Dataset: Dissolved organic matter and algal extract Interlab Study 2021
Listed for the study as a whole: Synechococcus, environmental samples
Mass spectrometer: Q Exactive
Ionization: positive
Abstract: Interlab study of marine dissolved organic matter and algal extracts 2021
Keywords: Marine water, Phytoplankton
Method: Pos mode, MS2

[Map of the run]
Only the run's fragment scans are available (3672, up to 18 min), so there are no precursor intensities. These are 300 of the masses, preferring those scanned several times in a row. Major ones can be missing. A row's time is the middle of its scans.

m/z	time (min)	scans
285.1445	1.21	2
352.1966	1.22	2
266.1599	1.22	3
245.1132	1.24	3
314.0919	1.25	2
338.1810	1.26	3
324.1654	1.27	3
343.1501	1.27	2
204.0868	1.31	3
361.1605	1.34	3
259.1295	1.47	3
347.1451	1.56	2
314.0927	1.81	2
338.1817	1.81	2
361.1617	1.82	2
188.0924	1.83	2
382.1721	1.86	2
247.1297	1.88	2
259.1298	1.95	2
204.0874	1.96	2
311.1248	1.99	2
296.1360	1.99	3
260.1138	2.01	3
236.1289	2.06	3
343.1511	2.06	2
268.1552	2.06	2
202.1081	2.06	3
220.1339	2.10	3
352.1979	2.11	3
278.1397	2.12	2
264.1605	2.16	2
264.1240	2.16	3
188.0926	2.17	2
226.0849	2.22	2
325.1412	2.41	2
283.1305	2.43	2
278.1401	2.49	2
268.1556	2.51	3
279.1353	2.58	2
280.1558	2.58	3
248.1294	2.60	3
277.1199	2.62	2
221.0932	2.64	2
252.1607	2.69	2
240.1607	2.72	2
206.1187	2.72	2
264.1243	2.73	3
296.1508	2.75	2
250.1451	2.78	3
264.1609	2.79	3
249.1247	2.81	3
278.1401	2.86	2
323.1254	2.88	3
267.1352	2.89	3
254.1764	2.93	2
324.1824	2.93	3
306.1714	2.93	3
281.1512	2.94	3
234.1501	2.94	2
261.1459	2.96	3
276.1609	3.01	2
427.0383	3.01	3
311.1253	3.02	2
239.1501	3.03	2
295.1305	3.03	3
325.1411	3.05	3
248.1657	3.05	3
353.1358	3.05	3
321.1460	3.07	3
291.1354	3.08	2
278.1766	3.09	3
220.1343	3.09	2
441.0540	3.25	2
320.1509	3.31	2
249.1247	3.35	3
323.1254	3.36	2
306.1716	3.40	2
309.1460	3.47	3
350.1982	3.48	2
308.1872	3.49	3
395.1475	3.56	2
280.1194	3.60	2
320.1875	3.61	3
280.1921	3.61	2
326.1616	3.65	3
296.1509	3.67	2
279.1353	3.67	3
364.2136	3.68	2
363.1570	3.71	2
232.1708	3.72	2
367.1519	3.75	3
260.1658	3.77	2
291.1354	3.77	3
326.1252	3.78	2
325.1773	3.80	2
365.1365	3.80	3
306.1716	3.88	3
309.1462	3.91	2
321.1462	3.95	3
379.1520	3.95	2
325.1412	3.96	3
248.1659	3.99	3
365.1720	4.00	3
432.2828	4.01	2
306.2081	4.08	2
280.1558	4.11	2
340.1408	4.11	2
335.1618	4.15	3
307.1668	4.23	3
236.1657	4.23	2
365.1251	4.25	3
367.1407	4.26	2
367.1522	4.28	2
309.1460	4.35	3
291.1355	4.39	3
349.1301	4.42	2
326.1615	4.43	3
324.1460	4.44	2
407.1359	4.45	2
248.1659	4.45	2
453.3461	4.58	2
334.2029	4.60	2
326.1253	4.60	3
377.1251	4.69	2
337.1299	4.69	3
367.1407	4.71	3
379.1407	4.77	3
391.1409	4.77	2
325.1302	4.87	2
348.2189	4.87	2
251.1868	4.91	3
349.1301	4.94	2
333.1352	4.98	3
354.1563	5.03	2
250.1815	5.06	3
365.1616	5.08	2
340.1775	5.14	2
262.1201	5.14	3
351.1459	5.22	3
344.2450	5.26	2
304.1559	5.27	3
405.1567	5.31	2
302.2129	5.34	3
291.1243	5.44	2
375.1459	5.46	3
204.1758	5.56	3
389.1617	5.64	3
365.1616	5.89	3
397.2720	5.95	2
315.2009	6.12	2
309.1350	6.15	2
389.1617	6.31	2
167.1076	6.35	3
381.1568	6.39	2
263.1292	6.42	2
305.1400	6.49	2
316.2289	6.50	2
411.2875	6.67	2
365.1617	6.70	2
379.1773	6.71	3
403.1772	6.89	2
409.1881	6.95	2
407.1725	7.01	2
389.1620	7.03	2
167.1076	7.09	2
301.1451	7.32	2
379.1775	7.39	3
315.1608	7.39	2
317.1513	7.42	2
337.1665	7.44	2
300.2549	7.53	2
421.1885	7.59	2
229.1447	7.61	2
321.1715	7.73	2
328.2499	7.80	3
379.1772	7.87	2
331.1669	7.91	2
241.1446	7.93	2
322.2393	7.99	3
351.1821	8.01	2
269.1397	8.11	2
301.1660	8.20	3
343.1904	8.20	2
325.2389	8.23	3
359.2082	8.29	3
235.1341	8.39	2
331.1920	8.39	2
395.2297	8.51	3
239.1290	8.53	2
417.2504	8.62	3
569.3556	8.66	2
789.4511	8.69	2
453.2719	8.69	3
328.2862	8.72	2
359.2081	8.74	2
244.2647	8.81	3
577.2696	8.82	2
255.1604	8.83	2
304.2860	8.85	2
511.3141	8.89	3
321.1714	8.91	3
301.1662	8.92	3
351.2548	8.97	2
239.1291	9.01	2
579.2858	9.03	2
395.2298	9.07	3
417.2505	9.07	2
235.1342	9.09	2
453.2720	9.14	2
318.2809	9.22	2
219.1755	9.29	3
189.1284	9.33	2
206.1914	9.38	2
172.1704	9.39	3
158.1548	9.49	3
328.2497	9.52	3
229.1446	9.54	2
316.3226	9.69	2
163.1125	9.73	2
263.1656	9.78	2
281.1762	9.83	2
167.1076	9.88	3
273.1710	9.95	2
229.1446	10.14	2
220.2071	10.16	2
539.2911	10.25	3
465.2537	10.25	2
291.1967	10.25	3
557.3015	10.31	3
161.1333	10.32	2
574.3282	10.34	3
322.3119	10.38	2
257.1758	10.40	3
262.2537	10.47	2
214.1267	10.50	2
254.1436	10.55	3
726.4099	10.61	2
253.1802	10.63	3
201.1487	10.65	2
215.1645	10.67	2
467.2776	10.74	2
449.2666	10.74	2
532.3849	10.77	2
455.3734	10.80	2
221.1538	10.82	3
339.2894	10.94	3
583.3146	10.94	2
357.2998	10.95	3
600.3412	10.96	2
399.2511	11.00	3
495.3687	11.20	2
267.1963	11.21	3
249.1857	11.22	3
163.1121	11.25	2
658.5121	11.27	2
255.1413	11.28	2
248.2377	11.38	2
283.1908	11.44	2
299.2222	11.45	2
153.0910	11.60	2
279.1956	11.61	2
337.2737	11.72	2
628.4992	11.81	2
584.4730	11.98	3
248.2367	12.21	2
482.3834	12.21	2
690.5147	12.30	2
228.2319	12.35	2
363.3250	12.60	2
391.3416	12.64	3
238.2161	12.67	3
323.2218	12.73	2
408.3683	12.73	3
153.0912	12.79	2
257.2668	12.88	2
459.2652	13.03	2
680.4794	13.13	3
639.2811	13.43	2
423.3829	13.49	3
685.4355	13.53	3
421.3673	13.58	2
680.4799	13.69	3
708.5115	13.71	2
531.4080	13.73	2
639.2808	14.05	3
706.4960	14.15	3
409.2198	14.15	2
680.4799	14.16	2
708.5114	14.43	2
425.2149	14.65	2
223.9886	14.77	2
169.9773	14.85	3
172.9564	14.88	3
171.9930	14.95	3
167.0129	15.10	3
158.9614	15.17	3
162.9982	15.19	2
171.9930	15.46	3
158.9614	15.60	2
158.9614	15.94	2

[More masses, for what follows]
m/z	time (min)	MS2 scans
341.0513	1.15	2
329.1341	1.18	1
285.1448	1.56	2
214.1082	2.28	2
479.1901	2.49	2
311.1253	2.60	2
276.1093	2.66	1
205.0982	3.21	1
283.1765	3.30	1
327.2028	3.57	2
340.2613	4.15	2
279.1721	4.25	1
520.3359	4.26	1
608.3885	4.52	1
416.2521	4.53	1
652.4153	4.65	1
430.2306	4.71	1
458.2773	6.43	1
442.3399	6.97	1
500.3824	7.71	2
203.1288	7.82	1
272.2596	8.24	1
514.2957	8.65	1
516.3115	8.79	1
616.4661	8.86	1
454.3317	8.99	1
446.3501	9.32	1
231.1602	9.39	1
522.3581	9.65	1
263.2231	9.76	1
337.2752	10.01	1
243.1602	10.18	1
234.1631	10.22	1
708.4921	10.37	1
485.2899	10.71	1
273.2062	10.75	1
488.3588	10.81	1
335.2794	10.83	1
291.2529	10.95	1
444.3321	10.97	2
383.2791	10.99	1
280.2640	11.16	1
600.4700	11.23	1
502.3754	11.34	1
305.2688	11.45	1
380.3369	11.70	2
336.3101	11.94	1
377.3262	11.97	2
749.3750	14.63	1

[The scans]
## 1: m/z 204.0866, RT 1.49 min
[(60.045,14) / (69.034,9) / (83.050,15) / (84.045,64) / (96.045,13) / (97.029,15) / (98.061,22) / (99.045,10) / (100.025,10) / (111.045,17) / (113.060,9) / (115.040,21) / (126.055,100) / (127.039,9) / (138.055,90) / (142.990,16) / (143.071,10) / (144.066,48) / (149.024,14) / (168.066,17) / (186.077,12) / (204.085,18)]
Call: Mass differences fit H2O to 186.077, 2 H2O to 168.066, C2H4O2 to 144.066. Assigned ions: 138.055 C7H8NO2+, 126.055 C6H8NO2+. Likely N-acetylglucosamine, CC(=O)NC1C(O)OC(CO)C(O)C1O or a close isomer (C8H15NO6, [M+H-H2O]+).
Candidates for C8H15NO6 [M+H-H2O]+, with the chance of each: N-acetylglucosamine, CC(=O)NC1C(O)OC(CO)C(O)C1O, p=39% | N-Acetyl-D-Mannosamine, CC(=O)NC(C=O)C(O)C(O)C(O)CO, p=5% | none of these, p=56%

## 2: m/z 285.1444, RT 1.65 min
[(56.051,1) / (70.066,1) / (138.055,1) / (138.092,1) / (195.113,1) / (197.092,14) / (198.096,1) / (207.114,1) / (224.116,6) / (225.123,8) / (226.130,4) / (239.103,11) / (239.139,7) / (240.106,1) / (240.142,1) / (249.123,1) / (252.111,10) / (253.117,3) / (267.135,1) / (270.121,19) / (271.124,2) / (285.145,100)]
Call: Mass differences fit CH2O2 to 239.139, C2H6O to 239.103, C2H4O2 to 225.123. Assigned product ions: 239.103 C11H15N2O4+, 197.092 C9H13N2O3+. [M+H]+ of C13H20N2O5, probably Palythene, CC=CNC1=C(OC)C(=NCC(=O)O)CC(O)(CO)C1.
Candidates for C13H20N2O5 [M+H]+, with the chance of each: Palythene, CC=CNC1=C(OC)C(=NCC(=O)O)CC(O)(CO)C1, p=76% | none of these, p=24%

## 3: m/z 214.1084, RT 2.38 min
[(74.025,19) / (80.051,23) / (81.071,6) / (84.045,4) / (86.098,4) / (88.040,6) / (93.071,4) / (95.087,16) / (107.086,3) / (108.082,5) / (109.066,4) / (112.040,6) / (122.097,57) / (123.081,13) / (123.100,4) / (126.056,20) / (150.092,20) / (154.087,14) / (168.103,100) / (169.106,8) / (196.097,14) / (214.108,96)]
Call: Assigned ions: 168.103 C9H14NO2+, 150.092 C9H12NO+, 122.097 C8H12N+, 80.051 C5H6N+. Neutral formula C10H15NO4 ([M+H]+); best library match kainic acid, SMILES C=C(C)C1CNC(C(=O)O)C1CC(=O)O.

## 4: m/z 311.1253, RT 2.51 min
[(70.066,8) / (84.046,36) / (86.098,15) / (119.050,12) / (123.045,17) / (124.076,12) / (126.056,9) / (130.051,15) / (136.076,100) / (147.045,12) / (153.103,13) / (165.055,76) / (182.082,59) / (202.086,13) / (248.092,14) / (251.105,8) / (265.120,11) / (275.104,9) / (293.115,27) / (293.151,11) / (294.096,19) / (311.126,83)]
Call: The precursor loses C5H7NO3 (pyroglutamic acid) to 182.082. Characteristic ions: 136.076 tyrosine immonium. Level 3: C14H18N2O6 | [M+H]+ | Glutamyltyrosine or isomer | NC(CCC(=O)NC(Cc1ccc(O)cc1)C(=O)O)C(=O)O

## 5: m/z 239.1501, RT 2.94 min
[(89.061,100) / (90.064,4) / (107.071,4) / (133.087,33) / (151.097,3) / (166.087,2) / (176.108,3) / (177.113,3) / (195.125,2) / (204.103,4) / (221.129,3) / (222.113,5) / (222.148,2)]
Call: [M+H]+ of C10H22O6, probably pentaethylene glycol, OCCOCCOCCOCCOCCO.
Candidates for C10H22O6 [M+H]+, with the chance of each: pentaethylene glycol, OCCOCCOCCOCCOCCO, p=83% | none of these, p=17%

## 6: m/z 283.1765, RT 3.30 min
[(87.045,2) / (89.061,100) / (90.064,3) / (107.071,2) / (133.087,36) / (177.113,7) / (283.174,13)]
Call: Fragment formulas: 177.113 C8H17O4+, 89.061 C4H9O2+, 87.045 C4H7O2+. Neutral formula C12H26O7 ([M+H]+); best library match Hexaethylene glycol, SMILES OCCOCCOCCOCCOCCOCCO.

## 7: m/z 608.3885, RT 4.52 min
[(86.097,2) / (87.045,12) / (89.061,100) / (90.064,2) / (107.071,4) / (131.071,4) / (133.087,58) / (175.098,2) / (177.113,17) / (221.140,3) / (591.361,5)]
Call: Assigned ions: 221.140 C10H21O5+, 177.113 C8H17O4+, 89.061 C4H9O2+, 87.045 C4H7O2+. Level 3: C26H54O14 | [M+NH4]+ | HO-PEG13-OH or isomer | OCCOCCOCCOCCOCCOCCOCCOCCOCCOCCOCCOCCOCCO

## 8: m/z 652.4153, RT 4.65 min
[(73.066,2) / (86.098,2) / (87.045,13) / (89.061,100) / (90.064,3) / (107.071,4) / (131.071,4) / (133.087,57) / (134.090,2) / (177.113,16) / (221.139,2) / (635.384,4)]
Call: Peaks explained: 177.113 C8H17O4+, 131.071 C6H11O3+, 89.061 C4H9O2+, 87.045 C4H7O2+. C28H58O15, [M+NH4]+: HO-PEG14-OH or an isomer (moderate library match). OCCOCCOCCOCCOCCOCCOCCOCCOCCOCCOCCOCCOCCOCCO

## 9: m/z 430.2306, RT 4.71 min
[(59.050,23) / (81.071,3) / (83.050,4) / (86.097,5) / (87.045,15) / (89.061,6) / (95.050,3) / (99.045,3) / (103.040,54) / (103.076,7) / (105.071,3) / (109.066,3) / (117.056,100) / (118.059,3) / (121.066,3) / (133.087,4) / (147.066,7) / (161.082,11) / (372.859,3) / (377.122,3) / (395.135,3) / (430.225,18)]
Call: Fragment formulas: 117.056 C5H9O3+, 103.040 C4H7O3+, 87.045 C4H7O2+, 59.050 C3H7O+. [M+NH4]+ of C17H32O11; best candidate, uncertain: COC(=O)COCCOCCOCCOCCOCCOCCOCC(=O)O.
Candidates for C17H32O11 [M+NH4]+, with the chance of each: COC(=O)COCCOCCOCCOCCOCCOCCOCC(=O)O, p=52% | none of these, p=48%

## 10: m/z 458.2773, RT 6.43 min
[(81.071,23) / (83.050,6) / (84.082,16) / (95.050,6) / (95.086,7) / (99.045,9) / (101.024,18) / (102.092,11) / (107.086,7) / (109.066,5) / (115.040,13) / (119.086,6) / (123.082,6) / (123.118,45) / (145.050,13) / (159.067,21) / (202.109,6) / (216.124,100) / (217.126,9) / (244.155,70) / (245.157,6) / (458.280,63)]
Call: [M+H]+ of C23H39NO8; best candidate, uncertain: CCCOC(=O)CCC(=O)OC1CC(C)(C)N(CCOC(=O)CCC(=O)OC)C(C)(C)C1. Likely class: Carboxylic acids and derivatives.
Candidates for C23H39NO8 [M+H]+, with the chance of each: CCCOC(=O)CCC(=O)OC1CC(C)(C)N(CCOC(=O)CCC(=O)OC)C(C)(C)C1, p=60% | none of these, p=40%

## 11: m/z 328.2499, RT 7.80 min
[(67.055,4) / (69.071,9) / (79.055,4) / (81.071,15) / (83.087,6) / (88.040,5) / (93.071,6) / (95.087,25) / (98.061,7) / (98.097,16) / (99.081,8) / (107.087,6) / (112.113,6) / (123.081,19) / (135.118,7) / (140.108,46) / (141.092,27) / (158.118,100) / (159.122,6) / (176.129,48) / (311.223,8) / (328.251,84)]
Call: Fragment formulas: 176.129 C8H18NO3+, 158.118 C8H16NO2+, 140.108 C8H14NO+. [M+H]+ of C18H33NO4; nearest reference CC(C)CC1NC(=O)CCCCCCCC(C)OC(=O)CC1O, or a close isomer.

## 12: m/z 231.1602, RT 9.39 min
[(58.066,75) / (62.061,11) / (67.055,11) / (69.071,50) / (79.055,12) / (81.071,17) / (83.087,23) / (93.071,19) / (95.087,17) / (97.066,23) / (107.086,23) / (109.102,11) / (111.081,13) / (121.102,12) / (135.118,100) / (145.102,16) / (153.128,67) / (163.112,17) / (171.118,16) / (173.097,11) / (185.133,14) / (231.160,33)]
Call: Peaks explained: 153.128 C10H17O+, 135.118 C10H15+, 107.086 C8H11+, 69.071 C5H9+. Tentatively 11-methoxy-11-oxoundecanoic acid, COC(=O)CCCCCCCCCC(=O)O or a related isomer (C12H22O4, [M+H]+).
Candidates for C12H22O4 [M+H]+, with the chance of each: 11-methoxy-11-oxoundecanoic acid, COC(=O)CCCCCCCCCC(=O)O, p=12% | Dodecanedioic acid, O=C(O)CCCCCCCCCCC(=O)O, p=12% | none of these, p=76%

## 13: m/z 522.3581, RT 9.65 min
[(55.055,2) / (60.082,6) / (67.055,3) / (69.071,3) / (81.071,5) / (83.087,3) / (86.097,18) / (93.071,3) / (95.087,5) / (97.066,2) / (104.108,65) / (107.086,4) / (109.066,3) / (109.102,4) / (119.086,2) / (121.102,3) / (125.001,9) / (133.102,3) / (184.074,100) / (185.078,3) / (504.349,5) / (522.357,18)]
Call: Assigned product ions: 184.074 C5H15NO4P+, 125.001 C2H6O4P+, 104.108 C5H14NO+, 86.097 C5H12N+, 81.071 C6H9+, 60.082 C3H10N+. lysophosphatidylcholine; LPC 18:1; C26H52NO7P; [M+H]+. Double-bond position and branching are not determined.

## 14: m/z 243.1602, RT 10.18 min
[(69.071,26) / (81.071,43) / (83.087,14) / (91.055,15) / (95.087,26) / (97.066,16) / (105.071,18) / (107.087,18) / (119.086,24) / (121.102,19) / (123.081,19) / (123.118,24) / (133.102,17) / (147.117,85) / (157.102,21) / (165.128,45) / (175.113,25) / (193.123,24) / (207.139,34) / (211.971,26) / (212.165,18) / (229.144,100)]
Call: Mass differences fit 2 H2O to 207.139. Assigned product ions: 229.144 C12H21O4+, 165.128 C11H17O+, 147.117 C11H15+, 81.071 C6H9+. Tentatively the lipid FA 12:2;O2 methyl ester (C13H22O4, [M+H]+).

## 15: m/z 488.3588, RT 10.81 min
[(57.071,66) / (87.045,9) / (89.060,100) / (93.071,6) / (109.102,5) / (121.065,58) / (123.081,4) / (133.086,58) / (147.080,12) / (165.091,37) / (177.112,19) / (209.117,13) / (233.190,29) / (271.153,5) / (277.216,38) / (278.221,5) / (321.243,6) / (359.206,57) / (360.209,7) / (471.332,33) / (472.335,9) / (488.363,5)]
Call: Mass differences fit NH3 to 471.332. Assigned ions: 471.332 C26H47O7+, 359.206 C18H31O7+, 233.190 C16H25O+, 165.091 C10H13O2+, 121.065 C8H9O+, 57.071 C4H9+. [M+NH4]+ of C26H46O7, probably CC(C)(C)CC(C)(C)c1ccc(OCCOCCOCCOCCOCCOCCO)cc1.
Candidates for C26H46O7 [M+NH4]+, with the chance of each: CC(C)(C)CC(C)(C)c1ccc(OCCOCCOCCOCCOCCOCCO)cc1, p=78% | none of these, p=22%

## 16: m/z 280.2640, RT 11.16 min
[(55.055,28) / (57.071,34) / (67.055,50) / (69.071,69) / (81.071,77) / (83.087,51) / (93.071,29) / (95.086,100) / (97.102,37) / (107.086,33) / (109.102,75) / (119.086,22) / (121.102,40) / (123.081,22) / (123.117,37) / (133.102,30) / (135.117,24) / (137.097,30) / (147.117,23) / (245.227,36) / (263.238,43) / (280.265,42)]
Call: Mass differences fit NH3 to 263.238, H2O + NH3 to 245.227. Tentatively the lipid FA 18:2 amide (C18H33NO, [M+H]+).

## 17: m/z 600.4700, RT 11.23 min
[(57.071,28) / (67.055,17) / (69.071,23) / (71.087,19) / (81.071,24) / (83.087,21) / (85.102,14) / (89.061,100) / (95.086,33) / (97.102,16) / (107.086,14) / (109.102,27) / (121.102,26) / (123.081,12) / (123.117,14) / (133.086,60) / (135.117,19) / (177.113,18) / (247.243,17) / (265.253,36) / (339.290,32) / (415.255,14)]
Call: Fragment formulas: 265.253 C18H33O+, 95.086 C7H11+, 89.061 C4H9O2+, 57.071 C4H9+. Likely Polidocanol, CCCCCCCCCCCCOCCOCCOCCOCCOCCOCCOCCOCCOCCO or a close isomer (C30H62O10, [M+NH4]+).

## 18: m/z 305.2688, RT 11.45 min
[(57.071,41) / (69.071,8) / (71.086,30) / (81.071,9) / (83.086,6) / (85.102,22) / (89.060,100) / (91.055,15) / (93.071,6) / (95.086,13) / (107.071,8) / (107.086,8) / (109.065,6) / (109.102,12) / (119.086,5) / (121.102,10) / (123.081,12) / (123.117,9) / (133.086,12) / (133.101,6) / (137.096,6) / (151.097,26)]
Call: Fragment formulas: 151.097 C6H15O4+, 85.102 C6H13+, 71.086 C5H11+, 57.071 C4H9+. Tentatively 2-[2-(2-undecoxyethoxy)ethoxy]ethanol, CCCCCCCCCCCOCCOCCOCCO or a related isomer (C17H36O4, [M+H]+).

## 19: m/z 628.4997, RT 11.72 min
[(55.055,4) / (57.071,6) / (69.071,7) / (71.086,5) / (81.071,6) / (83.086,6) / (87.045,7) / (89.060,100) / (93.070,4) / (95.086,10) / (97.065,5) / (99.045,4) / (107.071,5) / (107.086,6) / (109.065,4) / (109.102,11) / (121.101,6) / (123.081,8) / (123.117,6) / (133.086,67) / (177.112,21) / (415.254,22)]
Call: Peaks explained: 415.254 C18H39O10+, 177.112 C8H17O4+, 109.102 C8H13+, 95.086 C7H11+, 89.060 C4H9O2+, 87.045 C4H7O2+. Tentatively CCCCCCCCCCCCCCOCCOCCOCCOCCOCCOCCOCCOCCOCCO or a related isomer (C32H66O10, [M+NH4]+). Likely class: Organooxygen compounds.

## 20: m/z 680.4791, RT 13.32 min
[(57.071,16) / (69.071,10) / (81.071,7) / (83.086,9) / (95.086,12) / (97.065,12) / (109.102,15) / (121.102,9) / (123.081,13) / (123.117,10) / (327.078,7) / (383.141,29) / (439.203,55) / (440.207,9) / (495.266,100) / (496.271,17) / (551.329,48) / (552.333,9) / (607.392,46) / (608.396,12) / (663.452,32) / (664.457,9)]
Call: Mass differences fit NH3 to 663.452. Peaks explained: 607.392 C38H56O4P+, 551.329 C34H48O4P+, 495.266 C30H40O4P+, 383.141 C22H24O4P+. [M+NH4]+ of C42H63O4P, probably Tris(2,4-di-tert-butylphenyl)phosphate, CC(C)(C)c1ccc(OP(=O)(Oc2ccc(C(C)(C)C)cc2C(C)(C)C)Oc2ccc(C(C)(C)C)cc2C(C)(C)C)c(C(C)(C)C)c1.
Candidates for C42H63O4P [M+NH4]+, with the chance of each: Tris(2,4-di-tert-butylphenyl)phosphate, CC(C)(C)c1ccc(OP(=O)(Oc2ccc(C(C)(C)C)cc2C(C)(C)C)Oc2ccc(C(C)(C)C)cc2C(C)(C)C)c(C(C)(C)C)c1, p=82% | none of these, p=18%

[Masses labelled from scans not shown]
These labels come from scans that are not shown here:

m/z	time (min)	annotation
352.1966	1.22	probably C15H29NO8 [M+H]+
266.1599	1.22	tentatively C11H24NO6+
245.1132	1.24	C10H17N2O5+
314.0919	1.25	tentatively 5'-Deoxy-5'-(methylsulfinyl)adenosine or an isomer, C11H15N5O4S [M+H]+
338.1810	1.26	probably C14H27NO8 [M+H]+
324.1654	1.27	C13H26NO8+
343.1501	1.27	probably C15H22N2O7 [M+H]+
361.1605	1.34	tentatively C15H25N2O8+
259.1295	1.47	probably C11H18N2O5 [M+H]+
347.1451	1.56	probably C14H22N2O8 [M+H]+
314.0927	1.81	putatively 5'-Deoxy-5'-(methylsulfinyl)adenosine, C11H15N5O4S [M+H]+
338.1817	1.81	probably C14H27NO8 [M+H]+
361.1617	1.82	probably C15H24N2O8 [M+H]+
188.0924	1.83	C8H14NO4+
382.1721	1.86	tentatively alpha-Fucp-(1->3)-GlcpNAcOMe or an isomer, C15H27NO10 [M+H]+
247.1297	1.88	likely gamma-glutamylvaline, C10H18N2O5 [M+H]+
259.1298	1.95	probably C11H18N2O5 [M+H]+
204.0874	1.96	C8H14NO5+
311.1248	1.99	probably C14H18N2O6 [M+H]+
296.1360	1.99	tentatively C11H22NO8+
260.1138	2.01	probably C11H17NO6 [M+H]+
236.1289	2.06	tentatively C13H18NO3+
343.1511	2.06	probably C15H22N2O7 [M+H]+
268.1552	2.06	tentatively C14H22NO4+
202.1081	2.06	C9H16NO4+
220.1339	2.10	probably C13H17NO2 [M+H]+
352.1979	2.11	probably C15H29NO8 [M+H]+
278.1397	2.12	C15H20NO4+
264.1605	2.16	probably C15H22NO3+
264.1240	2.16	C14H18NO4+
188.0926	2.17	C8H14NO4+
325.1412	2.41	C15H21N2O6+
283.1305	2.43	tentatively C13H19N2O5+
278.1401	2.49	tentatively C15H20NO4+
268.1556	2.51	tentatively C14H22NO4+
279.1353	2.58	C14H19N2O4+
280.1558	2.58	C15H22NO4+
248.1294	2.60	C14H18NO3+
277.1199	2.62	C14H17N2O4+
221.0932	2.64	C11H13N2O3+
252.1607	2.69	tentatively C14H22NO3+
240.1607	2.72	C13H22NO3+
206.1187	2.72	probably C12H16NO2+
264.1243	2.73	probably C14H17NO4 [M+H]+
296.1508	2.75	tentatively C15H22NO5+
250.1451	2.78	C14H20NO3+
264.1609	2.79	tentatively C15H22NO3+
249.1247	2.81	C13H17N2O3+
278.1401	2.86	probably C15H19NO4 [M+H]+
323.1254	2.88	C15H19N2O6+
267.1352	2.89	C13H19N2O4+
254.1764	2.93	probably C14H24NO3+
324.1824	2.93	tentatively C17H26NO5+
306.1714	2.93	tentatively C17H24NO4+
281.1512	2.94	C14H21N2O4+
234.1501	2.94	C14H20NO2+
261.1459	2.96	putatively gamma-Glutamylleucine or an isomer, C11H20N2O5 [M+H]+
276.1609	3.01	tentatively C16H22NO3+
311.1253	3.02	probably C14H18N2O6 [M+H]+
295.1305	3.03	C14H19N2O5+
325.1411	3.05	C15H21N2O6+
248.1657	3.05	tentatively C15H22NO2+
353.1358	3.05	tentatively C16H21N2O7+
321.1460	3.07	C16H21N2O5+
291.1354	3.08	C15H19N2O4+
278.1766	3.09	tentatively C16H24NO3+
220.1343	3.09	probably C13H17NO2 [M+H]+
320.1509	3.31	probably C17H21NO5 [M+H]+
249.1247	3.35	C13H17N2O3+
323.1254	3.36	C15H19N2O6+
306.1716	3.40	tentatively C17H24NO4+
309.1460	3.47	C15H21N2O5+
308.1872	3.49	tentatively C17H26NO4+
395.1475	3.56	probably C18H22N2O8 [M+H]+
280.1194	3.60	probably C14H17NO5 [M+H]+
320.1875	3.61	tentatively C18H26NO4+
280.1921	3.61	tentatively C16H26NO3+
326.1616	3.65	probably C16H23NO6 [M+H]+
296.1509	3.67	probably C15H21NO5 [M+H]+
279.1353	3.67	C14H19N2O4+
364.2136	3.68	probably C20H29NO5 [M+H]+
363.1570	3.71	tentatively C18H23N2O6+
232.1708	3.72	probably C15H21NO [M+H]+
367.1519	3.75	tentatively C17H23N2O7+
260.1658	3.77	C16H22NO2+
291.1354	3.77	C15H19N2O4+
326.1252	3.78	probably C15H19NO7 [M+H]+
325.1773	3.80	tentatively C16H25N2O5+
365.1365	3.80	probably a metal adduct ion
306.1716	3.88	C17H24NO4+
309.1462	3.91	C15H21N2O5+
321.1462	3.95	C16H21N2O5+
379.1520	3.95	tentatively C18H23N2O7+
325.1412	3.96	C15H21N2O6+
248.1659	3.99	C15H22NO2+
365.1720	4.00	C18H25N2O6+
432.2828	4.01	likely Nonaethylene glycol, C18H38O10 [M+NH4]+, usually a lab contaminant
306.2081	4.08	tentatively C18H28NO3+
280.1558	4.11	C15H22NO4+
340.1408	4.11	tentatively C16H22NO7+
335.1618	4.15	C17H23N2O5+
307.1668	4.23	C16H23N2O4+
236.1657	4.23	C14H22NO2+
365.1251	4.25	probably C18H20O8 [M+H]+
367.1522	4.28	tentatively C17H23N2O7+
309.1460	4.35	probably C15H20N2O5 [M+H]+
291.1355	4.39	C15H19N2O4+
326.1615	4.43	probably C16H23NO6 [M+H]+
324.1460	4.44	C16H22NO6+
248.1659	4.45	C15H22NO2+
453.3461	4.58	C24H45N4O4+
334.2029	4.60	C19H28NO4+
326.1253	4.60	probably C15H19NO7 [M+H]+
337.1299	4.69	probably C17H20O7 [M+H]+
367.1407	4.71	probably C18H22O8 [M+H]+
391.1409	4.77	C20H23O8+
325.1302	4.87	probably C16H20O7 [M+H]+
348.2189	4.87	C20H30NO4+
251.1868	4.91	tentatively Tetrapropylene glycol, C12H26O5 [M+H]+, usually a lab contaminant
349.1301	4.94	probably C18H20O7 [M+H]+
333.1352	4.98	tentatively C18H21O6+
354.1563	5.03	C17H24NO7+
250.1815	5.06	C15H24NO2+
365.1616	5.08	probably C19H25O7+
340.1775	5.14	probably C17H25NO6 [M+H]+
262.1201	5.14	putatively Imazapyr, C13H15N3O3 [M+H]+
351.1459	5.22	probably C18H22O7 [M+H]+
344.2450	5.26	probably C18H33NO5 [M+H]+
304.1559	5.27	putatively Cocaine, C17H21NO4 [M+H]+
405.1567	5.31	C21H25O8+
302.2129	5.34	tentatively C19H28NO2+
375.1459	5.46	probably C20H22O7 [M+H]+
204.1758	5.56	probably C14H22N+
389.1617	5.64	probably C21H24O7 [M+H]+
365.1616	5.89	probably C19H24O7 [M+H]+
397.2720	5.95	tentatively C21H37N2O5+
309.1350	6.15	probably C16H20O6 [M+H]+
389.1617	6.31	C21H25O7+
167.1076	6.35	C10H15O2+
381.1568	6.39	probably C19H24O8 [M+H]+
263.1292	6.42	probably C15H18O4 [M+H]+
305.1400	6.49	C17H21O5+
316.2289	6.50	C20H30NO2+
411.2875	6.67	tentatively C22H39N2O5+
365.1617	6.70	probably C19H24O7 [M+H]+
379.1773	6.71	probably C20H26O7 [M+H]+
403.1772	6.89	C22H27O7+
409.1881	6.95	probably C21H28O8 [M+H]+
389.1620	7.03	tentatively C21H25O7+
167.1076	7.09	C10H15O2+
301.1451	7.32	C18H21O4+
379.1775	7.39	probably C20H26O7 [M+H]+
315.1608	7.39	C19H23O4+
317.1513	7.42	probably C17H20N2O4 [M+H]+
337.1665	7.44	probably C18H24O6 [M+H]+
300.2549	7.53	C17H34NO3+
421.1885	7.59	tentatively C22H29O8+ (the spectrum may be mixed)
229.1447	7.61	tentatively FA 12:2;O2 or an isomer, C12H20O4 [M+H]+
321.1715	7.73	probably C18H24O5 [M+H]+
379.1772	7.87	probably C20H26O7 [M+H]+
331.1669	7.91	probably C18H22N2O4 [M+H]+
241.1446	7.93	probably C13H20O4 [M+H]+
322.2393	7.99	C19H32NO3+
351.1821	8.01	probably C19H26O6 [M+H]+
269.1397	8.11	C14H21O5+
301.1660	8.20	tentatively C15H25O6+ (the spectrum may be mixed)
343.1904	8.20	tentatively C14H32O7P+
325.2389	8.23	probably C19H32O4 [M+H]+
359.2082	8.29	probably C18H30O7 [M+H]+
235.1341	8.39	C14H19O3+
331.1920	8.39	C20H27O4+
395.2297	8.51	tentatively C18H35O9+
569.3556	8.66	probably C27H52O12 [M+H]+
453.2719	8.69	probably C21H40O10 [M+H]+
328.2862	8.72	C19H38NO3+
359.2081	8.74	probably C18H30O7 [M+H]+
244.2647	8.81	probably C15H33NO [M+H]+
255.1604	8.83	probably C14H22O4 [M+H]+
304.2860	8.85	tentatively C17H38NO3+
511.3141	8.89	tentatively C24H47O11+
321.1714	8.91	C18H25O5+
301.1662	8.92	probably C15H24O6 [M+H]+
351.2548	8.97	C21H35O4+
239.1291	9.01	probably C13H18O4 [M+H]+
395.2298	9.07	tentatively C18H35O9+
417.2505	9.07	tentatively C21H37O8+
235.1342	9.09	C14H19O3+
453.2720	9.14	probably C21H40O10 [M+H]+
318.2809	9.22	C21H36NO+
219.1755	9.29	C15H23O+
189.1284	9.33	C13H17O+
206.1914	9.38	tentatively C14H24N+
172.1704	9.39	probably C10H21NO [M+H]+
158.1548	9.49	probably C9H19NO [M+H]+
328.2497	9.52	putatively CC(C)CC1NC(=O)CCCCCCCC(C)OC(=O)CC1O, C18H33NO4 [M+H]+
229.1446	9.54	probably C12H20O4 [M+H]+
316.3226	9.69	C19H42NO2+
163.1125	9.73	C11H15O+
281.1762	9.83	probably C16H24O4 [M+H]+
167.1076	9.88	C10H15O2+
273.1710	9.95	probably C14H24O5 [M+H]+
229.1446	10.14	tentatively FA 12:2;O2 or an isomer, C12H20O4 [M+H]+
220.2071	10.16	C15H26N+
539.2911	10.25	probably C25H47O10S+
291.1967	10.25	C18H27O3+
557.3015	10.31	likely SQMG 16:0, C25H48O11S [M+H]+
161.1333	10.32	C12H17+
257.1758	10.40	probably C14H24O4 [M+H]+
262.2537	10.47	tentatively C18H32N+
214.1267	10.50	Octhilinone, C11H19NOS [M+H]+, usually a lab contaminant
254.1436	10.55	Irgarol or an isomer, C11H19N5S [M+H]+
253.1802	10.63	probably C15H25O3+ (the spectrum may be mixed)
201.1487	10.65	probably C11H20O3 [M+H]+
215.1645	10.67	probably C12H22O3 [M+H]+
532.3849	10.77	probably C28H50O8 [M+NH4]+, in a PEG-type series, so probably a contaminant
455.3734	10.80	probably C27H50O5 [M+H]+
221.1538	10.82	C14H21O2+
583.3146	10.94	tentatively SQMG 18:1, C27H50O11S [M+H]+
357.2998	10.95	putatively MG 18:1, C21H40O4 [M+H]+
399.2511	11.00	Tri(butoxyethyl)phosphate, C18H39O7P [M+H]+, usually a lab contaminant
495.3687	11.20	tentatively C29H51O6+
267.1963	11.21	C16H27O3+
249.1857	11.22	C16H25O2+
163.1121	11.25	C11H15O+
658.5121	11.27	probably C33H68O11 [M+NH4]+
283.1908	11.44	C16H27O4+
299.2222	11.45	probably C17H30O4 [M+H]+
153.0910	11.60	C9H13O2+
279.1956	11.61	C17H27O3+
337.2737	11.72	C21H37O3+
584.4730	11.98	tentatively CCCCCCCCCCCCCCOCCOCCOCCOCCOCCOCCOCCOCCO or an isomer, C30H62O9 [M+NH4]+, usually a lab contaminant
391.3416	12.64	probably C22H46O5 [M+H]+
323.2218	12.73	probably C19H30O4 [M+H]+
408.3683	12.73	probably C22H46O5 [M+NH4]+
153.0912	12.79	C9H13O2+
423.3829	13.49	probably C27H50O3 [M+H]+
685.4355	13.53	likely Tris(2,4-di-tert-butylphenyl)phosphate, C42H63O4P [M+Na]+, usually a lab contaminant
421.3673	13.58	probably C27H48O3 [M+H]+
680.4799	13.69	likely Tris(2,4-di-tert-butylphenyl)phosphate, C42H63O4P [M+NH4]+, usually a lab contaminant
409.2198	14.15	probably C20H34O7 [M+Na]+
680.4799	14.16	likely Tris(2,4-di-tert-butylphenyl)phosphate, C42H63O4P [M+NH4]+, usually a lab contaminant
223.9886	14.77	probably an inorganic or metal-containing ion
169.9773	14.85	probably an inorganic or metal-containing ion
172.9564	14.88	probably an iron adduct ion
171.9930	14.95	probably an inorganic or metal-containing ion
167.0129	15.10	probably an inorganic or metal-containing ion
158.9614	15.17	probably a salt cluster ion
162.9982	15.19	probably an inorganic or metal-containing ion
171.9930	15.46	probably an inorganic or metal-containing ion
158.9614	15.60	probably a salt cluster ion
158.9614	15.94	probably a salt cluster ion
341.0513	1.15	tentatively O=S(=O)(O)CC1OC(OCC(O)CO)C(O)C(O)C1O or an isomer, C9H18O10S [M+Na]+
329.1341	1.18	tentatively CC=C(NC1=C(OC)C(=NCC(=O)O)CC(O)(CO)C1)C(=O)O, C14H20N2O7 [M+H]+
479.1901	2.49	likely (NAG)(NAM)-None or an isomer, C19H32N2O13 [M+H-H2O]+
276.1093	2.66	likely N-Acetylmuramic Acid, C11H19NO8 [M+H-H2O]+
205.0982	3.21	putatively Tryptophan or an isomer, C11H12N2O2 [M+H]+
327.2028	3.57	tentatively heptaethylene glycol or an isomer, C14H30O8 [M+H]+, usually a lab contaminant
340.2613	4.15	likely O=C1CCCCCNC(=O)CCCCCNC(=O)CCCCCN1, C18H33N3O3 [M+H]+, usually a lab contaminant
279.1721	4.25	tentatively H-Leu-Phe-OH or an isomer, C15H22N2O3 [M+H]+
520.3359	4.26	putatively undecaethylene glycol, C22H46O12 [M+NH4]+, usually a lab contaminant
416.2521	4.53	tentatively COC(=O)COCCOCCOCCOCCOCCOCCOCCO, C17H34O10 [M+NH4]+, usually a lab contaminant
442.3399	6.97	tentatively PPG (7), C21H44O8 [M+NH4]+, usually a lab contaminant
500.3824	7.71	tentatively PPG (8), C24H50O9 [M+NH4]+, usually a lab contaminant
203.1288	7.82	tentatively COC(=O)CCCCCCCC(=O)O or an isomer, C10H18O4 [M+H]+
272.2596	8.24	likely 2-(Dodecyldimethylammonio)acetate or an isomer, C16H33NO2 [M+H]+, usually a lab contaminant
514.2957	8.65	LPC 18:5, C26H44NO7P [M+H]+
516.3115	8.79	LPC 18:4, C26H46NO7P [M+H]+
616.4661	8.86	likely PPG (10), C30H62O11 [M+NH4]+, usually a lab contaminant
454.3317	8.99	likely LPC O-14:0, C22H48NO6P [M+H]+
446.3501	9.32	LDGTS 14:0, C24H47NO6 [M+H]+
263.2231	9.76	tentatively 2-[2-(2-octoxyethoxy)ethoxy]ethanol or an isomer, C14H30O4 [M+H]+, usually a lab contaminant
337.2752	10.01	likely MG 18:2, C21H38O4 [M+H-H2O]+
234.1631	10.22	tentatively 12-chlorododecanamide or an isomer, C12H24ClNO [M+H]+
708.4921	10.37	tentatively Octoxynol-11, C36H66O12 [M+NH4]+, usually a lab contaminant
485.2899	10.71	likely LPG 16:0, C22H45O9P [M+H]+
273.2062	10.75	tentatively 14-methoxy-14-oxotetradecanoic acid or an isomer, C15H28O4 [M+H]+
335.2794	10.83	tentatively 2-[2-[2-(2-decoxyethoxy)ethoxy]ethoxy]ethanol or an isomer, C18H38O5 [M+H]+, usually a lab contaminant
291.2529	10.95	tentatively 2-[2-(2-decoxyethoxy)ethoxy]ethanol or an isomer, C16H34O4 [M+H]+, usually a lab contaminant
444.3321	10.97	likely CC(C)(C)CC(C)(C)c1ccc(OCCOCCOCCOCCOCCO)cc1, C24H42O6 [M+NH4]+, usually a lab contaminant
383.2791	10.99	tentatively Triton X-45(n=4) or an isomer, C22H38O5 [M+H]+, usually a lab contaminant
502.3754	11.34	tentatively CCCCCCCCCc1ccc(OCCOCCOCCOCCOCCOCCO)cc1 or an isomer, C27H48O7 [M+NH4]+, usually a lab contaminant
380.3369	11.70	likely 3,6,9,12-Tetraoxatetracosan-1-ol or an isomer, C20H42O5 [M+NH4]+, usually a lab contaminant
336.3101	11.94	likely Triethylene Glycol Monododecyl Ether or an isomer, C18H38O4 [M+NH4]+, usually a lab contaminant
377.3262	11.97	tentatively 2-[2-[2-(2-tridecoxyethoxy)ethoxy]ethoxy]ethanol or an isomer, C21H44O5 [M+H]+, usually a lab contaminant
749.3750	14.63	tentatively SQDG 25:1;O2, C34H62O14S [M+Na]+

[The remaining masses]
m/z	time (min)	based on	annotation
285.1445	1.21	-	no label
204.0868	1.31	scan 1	likely N-acetylglucosamine or an isomer, C8H15NO6 [M+H-H2O]+
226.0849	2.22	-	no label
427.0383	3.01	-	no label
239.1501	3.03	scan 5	likely pentaethylene glycol, C10H22O6 [M+H]+, usually a lab contaminant
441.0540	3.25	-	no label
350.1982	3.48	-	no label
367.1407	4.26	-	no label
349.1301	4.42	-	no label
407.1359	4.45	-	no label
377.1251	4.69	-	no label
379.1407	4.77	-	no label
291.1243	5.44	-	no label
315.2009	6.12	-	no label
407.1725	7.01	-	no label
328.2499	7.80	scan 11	tentatively CC(C)CC1NC(=O)CCCCCCCC(C)OC(=O)CC1O or an isomer, C18H33NO4 [M+H]+
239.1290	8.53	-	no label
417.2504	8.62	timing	probably [M+H-2H2O]+ of the molecule that gives 453.2719 (C21H40O10)
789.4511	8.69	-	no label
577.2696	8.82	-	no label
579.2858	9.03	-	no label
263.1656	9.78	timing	probably [M+H-H2O]+ of the molecule that gives 281.1762 (C16H24O4)
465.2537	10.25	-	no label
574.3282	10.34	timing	probably [M+NH4]+ of the molecule that gives 557.3015 (likely SQMG 16:0)
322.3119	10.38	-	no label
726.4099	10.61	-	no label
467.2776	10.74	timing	probably [M+H-H2O]+ of the molecule that gives 485.2899 (likely LPG 16:0)
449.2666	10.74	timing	probably [M+H-2H2O]+ of the molecule that gives 485.2899 (likely LPG 16:0)
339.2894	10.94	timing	probably [M+H-H2O]+ of the molecule that gives 357.2998 (putatively MG 18:1)
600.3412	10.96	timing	probably [M+NH4]+ of the molecule that gives 583.3146 (tentatively SQMG 18:1)
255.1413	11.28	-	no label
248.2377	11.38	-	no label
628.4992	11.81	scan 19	tentatively CCCCCCCCCCCCCCOCCOCCOCCOCCOCCOCCOCCOCCOCCO or an isomer, C32H66O10 [M+NH4]+, usually a lab contaminant
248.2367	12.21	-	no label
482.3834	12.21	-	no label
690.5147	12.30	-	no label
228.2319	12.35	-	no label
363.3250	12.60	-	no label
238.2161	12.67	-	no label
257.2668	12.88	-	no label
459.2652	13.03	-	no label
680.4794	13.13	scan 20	likely Tris(2,4-di-tert-butylphenyl)phosphate, C42H63O4P [M+NH4]+, usually a lab contaminant
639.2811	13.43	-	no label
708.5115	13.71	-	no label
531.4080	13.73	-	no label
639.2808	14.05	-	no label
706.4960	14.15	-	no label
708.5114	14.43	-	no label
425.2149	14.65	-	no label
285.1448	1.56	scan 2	likely Palythene, C13H20N2O5 [M+H]+
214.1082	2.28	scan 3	putatively kainic acid, C10H15NO4 [M+H]+
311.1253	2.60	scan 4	tentatively Glutamyltyrosine or an isomer, C14H18N2O6 [M+H]+
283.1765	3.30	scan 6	putatively Hexaethylene glycol, C12H26O7 [M+H]+, usually a lab contaminant
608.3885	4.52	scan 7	tentatively HO-PEG13-OH or an isomer, C26H54O14 [M+NH4]+, usually a lab contaminant
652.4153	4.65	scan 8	tentatively HO-PEG14-OH or an isomer, C28H58O15 [M+NH4]+, usually a lab contaminant
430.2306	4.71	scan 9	tentatively COC(=O)COCCOCCOCCOCCOCCOCCOCC(=O)O, C17H32O11 [M+NH4]+, usually a lab contaminant
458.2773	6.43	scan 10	tentatively CCCOC(=O)CCC(=O)OC1CC(C)(C)N(CCOC(=O)CCC(=O)OC)C(C)(C)C1, C23H39NO8 [M+H]+, usually a lab contaminant
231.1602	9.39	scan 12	tentatively 11-methoxy-11-oxoundecanoic acid or an isomer, C12H22O4 [M+H]+
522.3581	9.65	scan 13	LPC 18:1, C26H52NO7P [M+H]+
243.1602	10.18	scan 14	tentatively FA 12:2;O2 methyl ester, C13H22O4 [M+H]+
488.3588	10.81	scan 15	likely CC(C)(C)CC(C)(C)c1ccc(OCCOCCOCCOCCOCCOCCO)cc1, C26H46O7 [M+NH4]+, usually a lab contaminant
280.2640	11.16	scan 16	tentatively FA 18:2 amide, C18H33NO [M+H]+
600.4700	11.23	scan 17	likely Polidocanol or an isomer, C30H62O10 [M+NH4]+, usually a lab contaminant
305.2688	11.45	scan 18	tentatively 2-[2-(2-undecoxyethoxy)ethoxy]ethanol or an isomer, C17H36O4 [M+H]+, usually a lab contaminant

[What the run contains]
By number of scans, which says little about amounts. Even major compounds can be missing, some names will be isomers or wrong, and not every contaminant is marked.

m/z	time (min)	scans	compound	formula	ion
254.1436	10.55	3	Irgarol or an isomer	C11H19N5S	[M+H]+
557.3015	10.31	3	likely SQMG 16:0	C25H48O11S	[M+H]+
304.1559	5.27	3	putatively Cocaine	C17H21NO4	[M+H]+
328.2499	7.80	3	tentatively CC(C)CC1NC(=O)CCCCCCCC(C)OC(=O)CC1O or an isomer	C18H33NO4	[M+H]+
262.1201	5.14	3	putatively Imazapyr	C13H15N3O3	[M+H]+
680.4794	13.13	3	likely Tris(2,4-di-tert-butylphenyl)phosphate, usually a lab contaminant	C42H63O4P	[M+NH4]+
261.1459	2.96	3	putatively gamma-Glutamylleucine or an isomer	C11H20N2O5	[M+H]+
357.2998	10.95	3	putatively MG 18:1	C21H40O4	[M+H]+
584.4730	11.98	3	tentatively CCCCCCCCCCCCCCOCCOCCOCCOCCOCCOCCOCCOCCO or an isomer, usually a lab contaminant	C30H62O9	[M+NH4]+
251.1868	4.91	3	tentatively Tetrapropylene glycol, usually a lab contaminant	C12H26O5	[M+H]+
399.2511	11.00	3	Tri(butoxyethyl)phosphate, usually a lab contaminant	C18H39O7P	[M+H]+
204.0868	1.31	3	likely N-acetylglucosamine or an isomer	C8H15NO6	[M+H-H2O]+
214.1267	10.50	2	Octhilinone, usually a lab contaminant	C11H19NOS	[M+H]+
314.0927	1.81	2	putatively 5'-Deoxy-5'-(methylsulfinyl)adenosine	C11H15N5O4S	[M+H]+
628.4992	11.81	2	tentatively CCCCCCCCCCCCCCOCCOCCOCCOCCOCCOCCOCCOCCOCCO or an isomer, usually a lab contaminant	C32H66O10	[M+NH4]+
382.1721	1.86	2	tentatively alpha-Fucp-(1->3)-GlcpNAcOMe or an isomer	C15H27NO10	[M+H]+
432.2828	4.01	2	likely Nonaethylene glycol, usually a lab contaminant	C18H38O10	[M+NH4]+
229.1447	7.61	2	tentatively FA 12:2;O2 or an isomer	C12H20O4	[M+H]+
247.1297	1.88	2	likely gamma-glutamylvaline	C10H18N2O5	[M+H]+
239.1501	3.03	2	likely pentaethylene glycol, usually a lab contaminant	C10H22O6	[M+H]+
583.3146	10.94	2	tentatively SQMG 18:1	C27H50O11S	[M+H]+
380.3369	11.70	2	likely 3,6,9,12-Tetraoxatetracosan-1-ol or an isomer, usually a lab contaminant	C20H42O5	[M+NH4]+
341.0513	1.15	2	tentatively O=S(=O)(O)CC1OC(OCC(O)CO)C(O)C(O)C1O or an isomer	C9H18O10S	[M+Na]+
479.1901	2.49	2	likely (NAG)(NAM)-None or an isomer	C19H32N2O13	[M+H-H2O]+
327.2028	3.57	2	tentatively heptaethylene glycol or an isomer, usually a lab contaminant	C14H30O8	[M+H]+
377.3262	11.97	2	tentatively 2-[2-[2-(2-tridecoxyethoxy)ethoxy]ethoxy]ethanol or an isomer, usually a lab contaminant	C21H44O5	[M+H]+
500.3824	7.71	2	tentatively PPG (8), usually a lab contaminant	C24H50O9	[M+NH4]+
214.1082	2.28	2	putatively kainic acid	C10H15NO4	[M+H]+
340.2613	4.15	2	likely O=C1CCCCCNC(=O)CCCCCNC(=O)CCCCCN1, usually a lab contaminant	C18H33N3O3	[M+H]+
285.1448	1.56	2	likely Palythene	C13H20N2O5	[M+H]+
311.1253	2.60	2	tentatively Glutamyltyrosine or an isomer	C14H18N2O6	[M+H]+
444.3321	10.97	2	likely CC(C)(C)CC(C)(C)c1ccc(OCCOCCOCCOCCOCCO)cc1, usually a lab contaminant	C24H42O6	[M+NH4]+
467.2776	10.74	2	likely LPG 16:0	C22H45O9P	probably [M+H-H2O]+
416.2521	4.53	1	tentatively COC(=O)COCCOCCOCCOCCOCCOCCOCCO, usually a lab contaminant	C17H34O10	[M+NH4]+
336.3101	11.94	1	likely Triethylene Glycol Monododecyl Ether or an isomer, usually a lab contaminant	C18H38O4	[M+NH4]+
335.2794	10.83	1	tentatively 2-[2-[2-(2-decoxyethoxy)ethoxy]ethoxy]ethanol or an isomer, usually a lab contaminant	C18H38O5	[M+H]+
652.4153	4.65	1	tentatively HO-PEG14-OH or an isomer, usually a lab contaminant	C28H58O15	[M+NH4]+
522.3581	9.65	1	LPC 18:1	C26H52NO7P	[M+H]+
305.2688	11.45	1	tentatively 2-[2-(2-undecoxyethoxy)ethoxy]ethanol or an isomer, usually a lab contaminant	C17H36O4	[M+H]+
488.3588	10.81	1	likely CC(C)(C)CC(C)(C)c1ccc(OCCOCCOCCOCCOCCOCCO)cc1, usually a lab contaminant	C26H46O7	[M+NH4]+
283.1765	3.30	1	putatively Hexaethylene glycol, usually a lab contaminant	C12H26O7	[M+H]+
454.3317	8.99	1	likely LPC O-14:0	C22H48NO6P	[M+H]+
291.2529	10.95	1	tentatively 2-[2-(2-decoxyethoxy)ethoxy]ethanol or an isomer, usually a lab contaminant	C16H34O4	[M+H]+
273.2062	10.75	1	tentatively 14-methoxy-14-oxotetradecanoic acid or an isomer	C15H28O4	[M+H]+
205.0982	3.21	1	putatively Tryptophan or an isomer	C11H12N2O2	[M+H]+
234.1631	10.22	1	tentatively 12-chlorododecanamide or an isomer	C12H24ClNO	[M+H]+
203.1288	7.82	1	tentatively COC(=O)CCCCCCCC(=O)O or an isomer	C10H18O4	[M+H]+
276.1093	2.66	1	likely N-Acetylmuramic Acid	C11H19NO8	[M+H-H2O]+
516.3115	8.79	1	LPC 18:4	C26H46NO7P	[M+H]+
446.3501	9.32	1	LDGTS 14:0	C24H47NO6	[M+H]+
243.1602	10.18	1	tentatively FA 12:2;O2 methyl ester	C13H22O4	[M+H]+
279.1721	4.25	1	tentatively H-Leu-Phe-OH or an isomer	C15H22N2O3	[M+H]+
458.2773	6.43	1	tentatively CCCOC(=O)CCC(=O)OC1CC(C)(C)N(CCOC(=O)CCC(=O)OC)C(C)(C)C1, usually a lab contaminant	C23H39NO8	[M+H]+
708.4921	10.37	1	tentatively Octoxynol-11, usually a lab contaminant	C36H66O12	[M+NH4]+
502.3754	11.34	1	tentatively CCCCCCCCCc1ccc(OCCOCCOCCOCCOCCOCCO)cc1 or an isomer, usually a lab contaminant	C27H48O7	[M+NH4]+
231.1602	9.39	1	tentatively 11-methoxy-11-oxoundecanoic acid or an isomer	C12H22O4	[M+H]+
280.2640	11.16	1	tentatively FA 18:2 amide	C18H33NO	[M+H]+
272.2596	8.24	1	likely 2-(Dodecyldimethylammonio)acetate or an isomer, usually a lab contaminant	C16H33NO2	[M+H]+
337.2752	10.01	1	likely MG 18:2	C21H38O4	[M+H-H2O]+
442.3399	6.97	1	tentatively PPG (7), usually a lab contaminant	C21H44O8	[M+NH4]+
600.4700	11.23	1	likely Polidocanol or an isomer, usually a lab contaminant	C30H62O10	[M+NH4]+
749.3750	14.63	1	tentatively SQDG 25:1;O2	C34H62O14S	[M+Na]+
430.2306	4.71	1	tentatively COC(=O)COCCOCCOCCOCCOCCOCCOCC(=O)O, usually a lab contaminant	C17H32O11	[M+NH4]+
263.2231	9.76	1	tentatively 2-[2-(2-octoxyethoxy)ethoxy]ethanol or an isomer, usually a lab contaminant	C14H30O4	[M+H]+
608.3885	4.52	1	tentatively HO-PEG13-OH or an isomer, usually a lab contaminant	C26H54O14	[M+NH4]+
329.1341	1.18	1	tentatively CC=C(NC1=C(OC)C(=NCC(=O)O)CC(O)(CO)C1)C(=O)O	C14H20N2O7	[M+H]+
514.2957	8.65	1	LPC 18:5	C26H44NO7P	[M+H]+
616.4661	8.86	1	likely PPG (10), usually a lab contaminant	C30H62O11	[M+NH4]+
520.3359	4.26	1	putatively undecaethylene glycol, usually a lab contaminant	C22H46O12	[M+NH4]+
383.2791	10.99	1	tentatively Triton X-45(n=4) or an isomer, usually a lab contaminant	C22H38O5	[M+H]+